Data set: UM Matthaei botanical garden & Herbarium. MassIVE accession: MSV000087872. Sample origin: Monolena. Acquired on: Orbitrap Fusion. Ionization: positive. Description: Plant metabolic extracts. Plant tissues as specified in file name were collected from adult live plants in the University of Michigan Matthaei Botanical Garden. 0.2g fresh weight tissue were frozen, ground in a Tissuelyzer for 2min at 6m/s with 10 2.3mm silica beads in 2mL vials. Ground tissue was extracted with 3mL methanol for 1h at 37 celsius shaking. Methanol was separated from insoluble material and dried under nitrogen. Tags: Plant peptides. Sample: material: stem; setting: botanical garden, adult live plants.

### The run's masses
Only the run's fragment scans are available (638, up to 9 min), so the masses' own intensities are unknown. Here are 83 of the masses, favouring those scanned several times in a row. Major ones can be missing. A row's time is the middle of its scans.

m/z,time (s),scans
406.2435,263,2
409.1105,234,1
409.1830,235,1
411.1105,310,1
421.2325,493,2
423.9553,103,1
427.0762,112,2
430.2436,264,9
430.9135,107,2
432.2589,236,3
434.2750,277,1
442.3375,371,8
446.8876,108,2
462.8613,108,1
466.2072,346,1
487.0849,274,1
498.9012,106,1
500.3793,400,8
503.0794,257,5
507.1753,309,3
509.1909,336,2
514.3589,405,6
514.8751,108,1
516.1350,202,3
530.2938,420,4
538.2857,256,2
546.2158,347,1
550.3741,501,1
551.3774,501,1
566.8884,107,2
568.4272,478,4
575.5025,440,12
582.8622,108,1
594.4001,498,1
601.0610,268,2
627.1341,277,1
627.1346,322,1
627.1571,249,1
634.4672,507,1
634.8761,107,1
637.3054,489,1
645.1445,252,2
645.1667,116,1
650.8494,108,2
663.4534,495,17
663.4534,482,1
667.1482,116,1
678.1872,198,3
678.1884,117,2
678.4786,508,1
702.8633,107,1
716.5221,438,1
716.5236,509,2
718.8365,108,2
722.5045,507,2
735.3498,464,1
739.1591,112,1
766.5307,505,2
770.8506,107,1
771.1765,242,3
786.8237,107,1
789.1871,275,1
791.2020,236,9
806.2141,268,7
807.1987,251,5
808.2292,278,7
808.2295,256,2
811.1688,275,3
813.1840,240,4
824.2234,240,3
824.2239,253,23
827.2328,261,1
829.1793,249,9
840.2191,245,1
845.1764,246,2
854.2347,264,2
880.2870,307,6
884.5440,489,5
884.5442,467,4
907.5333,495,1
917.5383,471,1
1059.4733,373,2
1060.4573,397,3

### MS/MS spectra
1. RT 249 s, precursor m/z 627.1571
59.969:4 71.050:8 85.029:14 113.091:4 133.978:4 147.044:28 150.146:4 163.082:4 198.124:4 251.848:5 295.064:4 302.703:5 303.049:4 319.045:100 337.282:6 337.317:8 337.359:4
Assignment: [M+H]+ of C27H30O17; probably myricetin-3-rutinoside, CC1OC(OCC2OC(Oc3c(-c4cc(O)c(O)c(O)c4)oc4cc(O)cc(O)c4c3=O)C(O)C(O)C2O)C(O)C(O)C1O or a near isomer. (p = 0.71). Class: Flavonoids.
Fragment ions: 71.050 C4H7O+; 85.029 C4H5O2+; 147.044 C9H7O2+; 303.049 C15H11O7+; 319.045 C15H11O8+

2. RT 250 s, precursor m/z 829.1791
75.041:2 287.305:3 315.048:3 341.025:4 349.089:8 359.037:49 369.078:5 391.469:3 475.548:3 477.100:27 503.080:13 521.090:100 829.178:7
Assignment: Likely formula C36H38O21 ([M+Na]+, ion C36H38NaO21+). This ion alone may not settle the call. (p = 0.86).
Fragment ions: 349.089 C15H18NaO8+; 359.037 C15H12NaO9+; 369.078 C14H18NaO10+; 477.100 C20H22NaO12+; 503.080 C21H20NaO13+; 829.178 C36H38NaO21+ precursor

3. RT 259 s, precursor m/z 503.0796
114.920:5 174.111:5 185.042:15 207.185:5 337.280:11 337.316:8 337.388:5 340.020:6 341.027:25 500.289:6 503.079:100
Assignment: Likely formula C21H20O13 ([M+Na]+, ion C21H20NaO13+). (p = 0.95).
Chance of each structure for C21H20O13 [M+Na]+: Myricetin-3-O-galactoside, O=c1c(OC2OC(CO)C(O)C(O)C2O)c(-c2cc(O)c(O)c(O)c2)oc2cc(O)cc(O)c12, p=0.16; Cannabiscitrin, O=c1c(O)c(-c2cc(O)c(O)c(OC3OC(CO)C(O)C(O)C3O)c2)oc2cc(O)cc(O)c12, p=0.03; something else, p=0.81
Fragment ions: 185.042 C6H10NaO5+; 340.020 C15H9NaO8+•; 341.027 C15H10NaO8+; 503.079 C21H20NaO13+ precursor

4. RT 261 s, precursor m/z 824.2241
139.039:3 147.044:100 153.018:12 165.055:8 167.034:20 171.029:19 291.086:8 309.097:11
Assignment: Elutes with scan 2, and together they fit one molecule, C36H38O21, as [M+Na]+ there and [M+NH4]+ here. So this ion is probably C36H42NO21+.
Fragment ions: 147.044 C9H7O2+; 153.018 C7H5O4+; 165.055 C9H9O3+; 167.034 C8H7O4+; 171.029 C7H7O5+; 291.086 C15H15O6+; 309.097 C15H17O7+

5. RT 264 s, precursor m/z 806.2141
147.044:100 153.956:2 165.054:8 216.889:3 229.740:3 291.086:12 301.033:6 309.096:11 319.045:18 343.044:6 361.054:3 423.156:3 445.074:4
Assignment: Likely formula C36H36O20 ([M+NH4]+, ion C36H40NO20+). (p = 0.87). Class: Flavonoids.
Fragment ions: 147.044 C9H7O2+; 165.054 C9H9O3+; 291.086 C15H15O6+; 301.033 C15H9O7+; 309.096 C15H17O7+; 319.045 C15H11O8+; 343.044 C17H11O8+

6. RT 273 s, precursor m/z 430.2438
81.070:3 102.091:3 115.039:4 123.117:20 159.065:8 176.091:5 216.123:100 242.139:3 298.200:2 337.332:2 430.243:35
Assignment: [M+H]+ of C21H35NO8, probably COC(=O)CCC(=O)OCCN1C(C)(C)CC(OC(=O)CCC(=O)OC)CC1(C)C. (p = 0.77). Class: Carboxylic acids and derivatives.
Chance of each structure for C21H35NO8 [M+H]+: COC(=O)CCC(=O)OCCN1C(C)(C)CC(OC(=O)CCC(=O)OC)CC1(C)C, p=0.77; something else, p=0.23
Fragment ions: 115.039 C5H7O3+; 123.117 C9H15+; 159.065 C7H11O4+; 216.123 C10H18NO4+; 430.243 C21H36NO8+ precursor

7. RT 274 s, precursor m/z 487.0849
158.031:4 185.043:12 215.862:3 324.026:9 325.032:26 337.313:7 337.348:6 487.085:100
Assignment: [M+Na]+ of C21H20O12; a weak lead is Hyperoside, O=c1c(OC2OC(CO)C(O)C(O)C2O)c(-c2ccc(O)c(O)c2)oc2cc(O)cc(O)c12 or something close to it. (p = 0.62). Class: Flavonoids.
Fragment ions: 185.043 C6H10NaO5+; 324.026 C15H9NaO7+•; 325.032 C15H10NaO7+; 487.085 C21H20NaO12+ precursor

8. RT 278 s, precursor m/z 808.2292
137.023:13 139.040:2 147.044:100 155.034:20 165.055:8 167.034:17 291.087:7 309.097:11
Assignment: Likely formula C36H38O20 ([M+NH4]+, ion C36H42NO20+). (p = 0.94).
Fragment ions: 137.023 C7H5O3+; 147.044 C9H7O2+; 155.034 C7H7O4+; 165.055 C9H9O3+; 167.034 C8H7O4+; 291.087 C15H15O6+; 309.097 C15H17O7+

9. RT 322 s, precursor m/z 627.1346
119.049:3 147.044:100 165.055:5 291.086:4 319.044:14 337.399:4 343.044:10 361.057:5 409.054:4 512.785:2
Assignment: [M+H]+ of C30H26O15; a weak lead is O=C(C=Cc1ccc(O)cc1)OCC1OC(Oc2c(-c3cc(O)c(O)c(O)c3)oc3cc(O)cc(O)c3c2=O)C(O)C(O)C1O or something close to it. (p = 0.52). Class: Flavonoids.
Fragment ions: 147.044 C9H7O2+; 165.055 C9H9O3+; 291.086 C15H15O6+; 319.044 C15H11O8+; 343.044 C17H11O8+; 361.057 C17H13O9+; 409.054 C21H13O9+

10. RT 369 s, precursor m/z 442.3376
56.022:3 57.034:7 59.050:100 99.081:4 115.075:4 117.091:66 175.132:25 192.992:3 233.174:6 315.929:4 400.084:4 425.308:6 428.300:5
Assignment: [M+NH4]+ of C21H44O8, probably PPG (7), CC(O)COC(C)COC(C)COC(C)COC(C)COC(C)COC(C)CO. (p = 0.86). Class: Organooxygen compounds.
Chance of each structure for C21H44O8 [M+NH4]+: PPG (7), CC(O)COC(C)COC(C)COC(C)COC(C)COC(C)COC(C)CO, p=0.86; CC(O)COCC(C)OCC(C)OCC(C)OCC(C)OCC(C)OCC(C)O, p=0.03; something else, p=0.11
Fragment ions: 57.034 C3H5O+; 59.050 C3H7O+; 99.081 C6H11O+; 117.091 C6H13O2+; 175.132 C9H19O3+; 233.174 C12H25O4+

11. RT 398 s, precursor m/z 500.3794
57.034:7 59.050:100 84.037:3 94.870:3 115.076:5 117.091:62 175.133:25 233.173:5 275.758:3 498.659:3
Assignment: [M+NH4]+ of C24H50O9, probably PPG (8), CC(O)COC(C)COC(C)COC(C)COC(C)COC(C)COC(C)COC(C)CO. (p = 0.72). Class: Organooxygen compounds.
Chance of each structure for C24H50O9 [M+NH4]+: PPG (8), CC(O)COC(C)COC(C)COC(C)COC(C)COC(C)COC(C)COC(C)CO, p=0.72; CC(O)COC(C)COC(C)COC(C)COCC(C)OCC(C)OCC(C)OCC(C)O, p=0.06; something else, p=0.22
Fragment ions: 57.034 C3H5O+; 59.050 C3H7O+; 115.076 C6H11O2+; 117.091 C6H13O2+; 175.133 C9H19O3+

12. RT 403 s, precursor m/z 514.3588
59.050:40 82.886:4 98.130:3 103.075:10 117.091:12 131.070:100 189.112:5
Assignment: Likely formula C24H48O10 ([M+NH4]+, ion C24H52NO10+). (p = 0.98).
Chance of each structure for C24H48O10 [M+NH4]+: CC(O)COC(C)COC(C)COC(C)COC(C)COC(C)COC(C)COC(C)C(=O)O (in silico), p=0.16; CC(O)COC(C)COC(C)COC(C)C(=O)OC(C)COC(C)COC(C)COC(C)CO, p=0.08; CC(O)COC(C)COC(C)COC(C)COC(C)COC(C)COC(C)COCCC(=O)O, p=0.04; something else, p=0.72
Fragment ions: 59.050 C3H7O+; 103.075 C5H11O2+; 117.091 C6H13O2+; 131.070 C6H11O3+; 189.112 C9H17O4+

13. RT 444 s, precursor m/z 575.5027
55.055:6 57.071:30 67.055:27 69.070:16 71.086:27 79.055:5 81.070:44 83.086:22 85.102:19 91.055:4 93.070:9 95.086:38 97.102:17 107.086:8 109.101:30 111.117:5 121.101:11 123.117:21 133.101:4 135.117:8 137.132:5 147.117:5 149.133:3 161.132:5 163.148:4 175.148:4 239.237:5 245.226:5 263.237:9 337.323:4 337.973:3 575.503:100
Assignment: Likely formula C37H68O5 ([M+H-H2O]+, ion C37H67O4+). (p = 0.95). Class: Glycerolipids.
Fragment ions: 55.055 C4H7+; 57.071 C4H9+; 67.055 C5H7+; 69.070 C5H9+; 71.086 C5H11+; 79.055 C6H7+; 81.070 C6H9+; 83.086 C6H11+; 85.102 C6H13+; 91.055 C7H7+; 93.070 C7H9+; 95.086 C7H11+; 97.102 C7H13+; 107.086 C8H11+; 109.101 C8H13+; 111.117 C8H15+; 121.101 C9H13+; 123.117 C9H15+; 133.101 C10H13+; 135.117 C10H15+; 137.132 C10H17+; 147.117 C11H15+; 149.133 C11H17+; 161.132 C12H17+; 163.148 C12H19+; 175.148 C13H19+; 239.237 C16H31O+; 245.226 C18H29+; 263.237 C18H31O+; 575.503 C37H67O4+ precursor

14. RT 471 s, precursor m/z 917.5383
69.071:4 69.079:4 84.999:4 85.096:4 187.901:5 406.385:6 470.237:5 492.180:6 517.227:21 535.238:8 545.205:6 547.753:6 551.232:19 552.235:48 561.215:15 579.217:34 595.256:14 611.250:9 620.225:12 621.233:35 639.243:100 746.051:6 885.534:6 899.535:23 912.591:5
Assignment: [2M+H]+ of C27H38O6; best candidate, uncertain: CCCCOCCOCC(O)COc1ccc(C(C)(C)c2ccc(OCC3CO3)cc2)cc1. (p = 0.67). Class: Benzene and substituted derivatives. This ion alone may not settle the call.
Fragment ions: 517.227 C24H37O12+; 545.205 C28H33O11+; 552.235 C31H36O9+•; 561.215 C32H33O9+; 595.256 C33H39O10+; 611.250 C33H39O11+; 620.225 C34H36O11+•; 621.233 C34H37O11+; 639.243 C34H39O12+; 899.535 C54H75O11+ (H2O lost)

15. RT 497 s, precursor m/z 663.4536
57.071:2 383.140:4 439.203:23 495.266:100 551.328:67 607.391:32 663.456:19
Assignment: C42H63O4P, seen as [M+H]+. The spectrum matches Tris(2,4-di-tert-butylphenyl)phosphate, CC(C)(C)c1ccc(OP(=O)(Oc2ccc(C(C)(C)C)cc2C(C)(C)C)Oc2ccc(C(C)(C)C)cc2C(C)(C)C)c(C(C)(C)C)c1 (MSI level 2). Regioisomers cannot be ruled out by MS2. Class: Organic acids and derivatives / Organic phosphoric acids and derivatives.
Fragment ions: 383.140 C22H24O4P+; 439.203 C26H32O4P+; 495.266 C30H40O4P+; 551.328 C34H48O4P+; 607.391 C38H56O4P+ (C4H8 lost); 663.456 C42H64O4P+ precursor

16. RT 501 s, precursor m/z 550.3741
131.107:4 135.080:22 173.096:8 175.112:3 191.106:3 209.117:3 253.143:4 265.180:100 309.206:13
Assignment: [M+NH4]+ of C31H48O7; best candidate, uncertain: CCCCOCCOCC(O)COc1ccc(C(C)(C)c2ccc(OCC(O)COCCCC)cc2)cc1. (p = 0.65). Class: Benzene and substituted derivatives.
Chance of each structure for C31H48O7 [M+NH4]+: CCCCOCCOCC(O)COc1ccc(C(C)(C)c2ccc(OCC(O)COCCCC)cc2)cc1, p=0.65; CC(C)COCCOCC(O)COc1ccc(C(C)(C)c2ccc(OCC(O)COCC(C)C)cc2)cc1 (in silico), p=0.03; something else, p=0.32
Fragment ions: 135.080 C9H11O+; 173.096 C12H13O+; 265.180 C16H25O3+; 309.206 C18H29O4+

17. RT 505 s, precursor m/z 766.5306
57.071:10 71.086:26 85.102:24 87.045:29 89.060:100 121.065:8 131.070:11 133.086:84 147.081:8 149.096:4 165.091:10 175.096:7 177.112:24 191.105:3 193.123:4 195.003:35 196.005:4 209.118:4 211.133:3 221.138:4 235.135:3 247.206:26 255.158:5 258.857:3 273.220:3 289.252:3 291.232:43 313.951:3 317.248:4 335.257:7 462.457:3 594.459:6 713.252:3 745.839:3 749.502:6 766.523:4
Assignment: [M+NH4]+ of C39H72O13; a weak lead is CCCCCCCCCc1ccc(OCCOCCOCCOCCOCCOCCOCCOCCOCCOCCOCCOCCO)cc1 or something close to it. (p = 0.52).
Chance of each structure for C39H72O13 [M+NH4]+: CCCCCCCCCc1ccc(OCCOCCOCCOCCOCCOCCOCCOCCOCCOCCOCCOCCO)cc1, p=0.33; CCCCCCC(C)(C)c1ccc(OCCOCCOCCOCCOCCOCCOCCOCCOCCOCCOCCOCCO)cc1, p=0.04; something else, p=0.63
Fragment ions: 57.071 C4H9+; 71.086 C5H11+; 85.102 C6H13+; 87.045 C4H7O2+; 89.060 C4H9O2+; 121.065 C8H9O+; 131.070 C6H11O3+; 133.086 C6H13O3+; 147.081 C10H11O+; 149.096 C10H13O+; 165.091 C10H13O2+; 175.096 C8H15O4+; 177.112 C8H17O4+; 193.123 C12H17O2+; 209.118 C12H17O3+; 221.138 C10H21O5+; 247.206 C17H27O+; 291.232 C19H31O2+; 317.248 C21H33O2+; 335.257 C21H35O3+; 594.459 C31H64NO9+; 749.502 C39H73O13+ (NH3 lost); 766.523 C39H76NO13+ precursor

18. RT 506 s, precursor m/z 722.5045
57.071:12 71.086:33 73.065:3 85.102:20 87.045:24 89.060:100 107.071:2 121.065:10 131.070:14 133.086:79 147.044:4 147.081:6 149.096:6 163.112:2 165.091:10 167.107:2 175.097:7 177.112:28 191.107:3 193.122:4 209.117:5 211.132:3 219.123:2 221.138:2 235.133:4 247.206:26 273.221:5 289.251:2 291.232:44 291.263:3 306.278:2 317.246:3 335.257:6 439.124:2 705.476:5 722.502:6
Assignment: [M+NH4]+ of C37H68O12; a weak lead is CCCCCCCCCc1ccc(OCCOCCOCCOCCOCCOCCOCCOCCOCCOCCOCCO)cc1 or something close to it. (p = 0.53). Class: Phenol ethers.
Chance of each structure for C37H68O12 [M+NH4]+: CCCCCCCCCc1ccc(OCCOCCOCCOCCOCCOCCOCCOCCOCCOCCOCCO)cc1, p=0.37; CCCCCCC(C)(C)c1ccc(OCCOCCOCCOCCOCCOCCOCCOCCOCCOCCOCCO)cc1, p=0.11; CCC(C)CCC(CC)c1ccc(OCCOCCOCCOCCOCCOCCOCCOCCOCCOCCOCCO)cc1, p=0.06; something else, p=0.46
Fragment ions: 57.071 C4H9+; 71.086 C5H11+; 85.102 C6H13+; 87.045 C4H7O2+; 89.060 C4H9O2+; 121.065 C8H9O+; 131.070 C6H11O3+; 133.086 C6H13O3+; 147.044 C9H7O2+; 147.081 C10H11O+; 149.096 C10H13O+; 165.091 C10H13O2+; 175.097 C8H15O4+; 177.112 C8H17O4+; 193.122 C12H17O2+; 209.117 C12H17O3+; 235.133 C14H19O3+; 247.206 C17H27O+; 273.221 C19H29O+; 291.232 C19H31O2+; 335.257 C21H35O3+; 705.476 C37H69O12+ (NH3 lost); 722.502 C37H72NO12+ precursor

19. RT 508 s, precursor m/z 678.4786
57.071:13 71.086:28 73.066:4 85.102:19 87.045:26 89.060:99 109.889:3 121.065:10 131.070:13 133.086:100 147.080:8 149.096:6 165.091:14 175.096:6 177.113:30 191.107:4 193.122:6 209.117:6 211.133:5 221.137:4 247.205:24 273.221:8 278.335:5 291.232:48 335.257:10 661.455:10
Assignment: [M+NH4]+ of C35H64O11; a weak lead is CCCCCCCCCc1ccc(OCCOCCOCCOCCOCCOCCOCCOCCOCCOCCO)cc1 or something close to it. (p = 0.52).
Chance of each structure for C35H64O11 [M+NH4]+: CCCCCCCCCc1ccc(OCCOCCOCCOCCOCCOCCOCCOCCOCCOCCO)cc1, p=0.18; CCCCCCC(C)(C)c1ccc(OCCOCCOCCOCCOCCOCCOCCOCCOCCOCCO)cc1, p=0.14; CC(C)CC(C)CC(C)c1ccc(OCCOCCOCCOCCOCCOCCOCCOCCOCCOCCO)cc1, p=0.06; something else, p=0.62
Fragment ions: 57.071 C4H9+; 71.086 C5H11+; 73.066 C4H9O+; 85.102 C6H13+; 87.045 C4H7O2+; 89.060 C4H9O2+; 121.065 C8H9O+; 131.070 C6H11O3+; 133.086 C6H13O3+; 147.080 C10H11O+; 149.096 C10H13O+; 165.091 C10H13O2+; 175.096 C8H15O4+; 177.113 C8H17O4+; 191.107 C12H15O2+; 193.122 C12H17O2+; 209.117 C12H17O3+; 211.133 C12H19O3+; 247.205 C17H27O+; 273.221 C19H29O+; 291.232 C19H31O2+; 335.257 C21H35O3+; 661.455 C35H65O11+ (NH3 lost)

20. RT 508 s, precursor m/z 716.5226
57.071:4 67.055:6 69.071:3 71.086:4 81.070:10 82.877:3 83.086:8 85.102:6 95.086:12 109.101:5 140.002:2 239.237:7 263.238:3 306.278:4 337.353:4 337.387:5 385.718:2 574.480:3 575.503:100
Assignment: Lipid: PE 34:2 (C39H74NO8P, [M+H]+). Only the total of carbons and double bonds is known.
Fragment ions: 57.071 C4H9+; 67.055 C5H7+; 81.070 C6H9+; 83.086 C6H11+; 85.102 C6H13+; 95.086 C7H11+; 109.101 C8H13+; 239.237 C16H31O+; 575.503 C37H67O4+

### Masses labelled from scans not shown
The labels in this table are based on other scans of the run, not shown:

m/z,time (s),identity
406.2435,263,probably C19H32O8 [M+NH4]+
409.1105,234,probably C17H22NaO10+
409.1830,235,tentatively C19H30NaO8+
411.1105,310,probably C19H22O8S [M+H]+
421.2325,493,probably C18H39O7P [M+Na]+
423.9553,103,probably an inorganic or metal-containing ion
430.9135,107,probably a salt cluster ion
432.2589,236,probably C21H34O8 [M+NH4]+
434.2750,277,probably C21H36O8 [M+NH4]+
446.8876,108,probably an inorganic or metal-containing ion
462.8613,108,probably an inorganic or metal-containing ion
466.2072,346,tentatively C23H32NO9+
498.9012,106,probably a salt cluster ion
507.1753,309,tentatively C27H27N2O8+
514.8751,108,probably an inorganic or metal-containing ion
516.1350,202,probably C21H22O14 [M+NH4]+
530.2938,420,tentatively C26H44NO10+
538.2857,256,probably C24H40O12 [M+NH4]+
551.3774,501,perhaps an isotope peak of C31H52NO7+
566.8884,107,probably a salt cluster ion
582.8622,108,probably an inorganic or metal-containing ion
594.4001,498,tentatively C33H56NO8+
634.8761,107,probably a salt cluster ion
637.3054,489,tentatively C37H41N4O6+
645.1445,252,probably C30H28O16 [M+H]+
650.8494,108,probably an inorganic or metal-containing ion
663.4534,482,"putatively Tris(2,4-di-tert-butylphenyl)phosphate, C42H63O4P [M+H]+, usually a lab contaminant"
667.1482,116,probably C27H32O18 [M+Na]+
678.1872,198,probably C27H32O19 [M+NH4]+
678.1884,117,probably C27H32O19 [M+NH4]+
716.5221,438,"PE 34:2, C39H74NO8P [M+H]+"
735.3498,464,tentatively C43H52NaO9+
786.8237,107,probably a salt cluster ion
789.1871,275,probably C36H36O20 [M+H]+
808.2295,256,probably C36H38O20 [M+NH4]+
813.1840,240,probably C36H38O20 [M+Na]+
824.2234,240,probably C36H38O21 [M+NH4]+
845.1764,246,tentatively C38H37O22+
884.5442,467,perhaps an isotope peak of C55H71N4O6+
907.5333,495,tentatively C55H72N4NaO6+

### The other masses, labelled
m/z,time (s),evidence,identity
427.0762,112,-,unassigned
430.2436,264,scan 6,"likely COC(=O)CCC(=O)OCCN1C(C)(C)CC(OC(=O)CCC(=O)OC)CC1(C)C, C21H35NO8 [M+H]+, usually a lab contaminant"
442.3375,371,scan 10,"likely PPG (7), C21H44O8 [M+NH4]+, usually a lab contaminant"
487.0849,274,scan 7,"tentatively Hyperoside or an isomer, C21H20O12 [M+Na]+"
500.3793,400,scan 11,"likely PPG (8), C24H50O9 [M+NH4]+, usually a lab contaminant"
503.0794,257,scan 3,probably C21H20O13 [M+Na]+
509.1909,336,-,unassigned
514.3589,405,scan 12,probably C24H48O10 [M+NH4]+
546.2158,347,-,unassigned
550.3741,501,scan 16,"tentatively CCCCOCCOCC(O)COc1ccc(C(C)(C)c2ccc(OCC(O)COCCCC)cc2)cc1, C31H48O7 [M+NH4]+, usually a lab contaminant"
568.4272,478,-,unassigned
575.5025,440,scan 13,probably C37H68O5 [M+H-H2O]+
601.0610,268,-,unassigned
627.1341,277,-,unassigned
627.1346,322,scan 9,"tentatively O=C(C=Cc1ccc(O)cc1)OCC1OC(Oc2c(-c3cc(O)c(O)c(O)c3)oc3cc(O)cc(O)c3c2=O)C(O)C(O)C1O or an isomer, C30H26O15 [M+H]+"
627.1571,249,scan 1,"likely myricetin-3-rutinoside or an isomer, C27H30O17 [M+H]+"
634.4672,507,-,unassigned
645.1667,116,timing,probably [M+H]+ of the molecule that gives 667.1482 (C27H32O18)
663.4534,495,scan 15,"putatively Tris(2,4-di-tert-butylphenyl)phosphate, C42H63O4P [M+H]+, usually a lab contaminant"
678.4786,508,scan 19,"tentatively CCCCCCCCCc1ccc(OCCOCCOCCOCCOCCOCCOCCOCCOCCOCCO)cc1 or an isomer, C35H64O11 [M+NH4]+, usually a lab contaminant"
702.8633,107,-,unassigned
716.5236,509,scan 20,"PE 34:2, C39H74NO8P [M+H]+"
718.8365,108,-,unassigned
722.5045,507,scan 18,"tentatively CCCCCCCCCc1ccc(OCCOCCOCCOCCOCCOCCOCCOCCOCCOCCOCCO)cc1 or an isomer, C37H68O12 [M+NH4]+, usually a lab contaminant"
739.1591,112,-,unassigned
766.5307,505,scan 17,"tentatively CCCCCCCCCc1ccc(OCCOCCOCCOCCOCCOCCOCCOCCOCCOCCOCCOCCO)cc1 or an isomer, C39H72O13 [M+NH4]+, usually a lab contaminant"
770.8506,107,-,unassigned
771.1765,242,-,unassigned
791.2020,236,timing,probably [M+H]+ of the molecule that gives 813.1840 (C36H38O20)
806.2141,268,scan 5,probably C36H36O20 [M+NH4]+
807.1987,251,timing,probably [M+H]+ of the molecule that gives 824.2239 (C36H38O21)
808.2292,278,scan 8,probably C36H38O20 [M+NH4]+
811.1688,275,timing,probably [M+Na]+ of the molecule that gives 789.1871 (C36H36O20)
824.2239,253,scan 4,probably C36H38O21 [M+NH4]+
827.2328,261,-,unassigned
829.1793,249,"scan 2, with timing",probably [M+Na]+ of the molecule that gives 824.2239 (C36H38O21)
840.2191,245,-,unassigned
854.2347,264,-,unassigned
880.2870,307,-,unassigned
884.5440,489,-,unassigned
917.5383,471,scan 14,"tentatively CCCCOCCOCC(O)COc1ccc(C(C)(C)c2ccc(OCC3CO3)cc2)cc1, C27H38O6 [2M+H]+, usually a lab contaminant"
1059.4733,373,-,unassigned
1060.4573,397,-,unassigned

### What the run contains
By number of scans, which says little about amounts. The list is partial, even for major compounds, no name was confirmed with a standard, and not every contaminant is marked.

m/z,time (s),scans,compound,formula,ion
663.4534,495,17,"putatively Tris(2,4-di-tert-butylphenyl)phosphate, usually a lab contaminant",C42H63O4P,[M+H]+
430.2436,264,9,"likely COC(=O)CCC(=O)OCCN1C(C)(C)CC(OC(=O)CCC(=O)OC)CC1(C)C, usually a lab contaminant",C21H35NO8,[M+H]+
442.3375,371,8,"likely PPG (7), usually a lab contaminant",C21H44O8,[M+NH4]+
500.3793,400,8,"likely PPG (8), usually a lab contaminant",C24H50O9,[M+NH4]+
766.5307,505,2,"tentatively CCCCCCCCCc1ccc(OCCOCCOCCOCCOCCOCCOCCOCCOCCOCCOCCOCCO)cc1 or an isomer, usually a lab contaminant",C39H72O13,[M+NH4]+
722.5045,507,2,"tentatively CCCCCCCCCc1ccc(OCCOCCOCCOCCOCCOCCOCCOCCOCCOCCOCCO)cc1 or an isomer, usually a lab contaminant",C37H68O12,[M+NH4]+
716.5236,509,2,PE 34:2,C39H74NO8P,[M+H]+
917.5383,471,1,"tentatively CCCCOCCOCC(O)COc1ccc(C(C)(C)c2ccc(OCC3CO3)cc2)cc1, usually a lab contaminant",C27H38O6,[2M+H]+
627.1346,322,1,tentatively O=C(C=Cc1ccc(O)cc1)OCC1OC(Oc2c(-c3cc(O)c(O)c(O)c3)oc3cc(O)cc(O)c3c2=O)C(O)C(O)C1O or an isomer,C30H26O15,[M+H]+
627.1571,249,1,likely myricetin-3-rutinoside or an isomer,C27H30O17,[M+H]+
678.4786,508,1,"tentatively CCCCCCCCCc1ccc(OCCOCCOCCOCCOCCOCCOCCOCCOCCOCCO)cc1 or an isomer, usually a lab contaminant",C35H64O11,[M+NH4]+
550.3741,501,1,"tentatively CCCCOCCOCC(O)COc1ccc(C(C)(C)c2ccc(OCC(O)COCCCC)cc2)cc1, usually a lab contaminant",C31H48O7,[M+NH4]+
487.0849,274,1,tentatively Hyperoside or an isomer,C21H20O12,[M+Na]+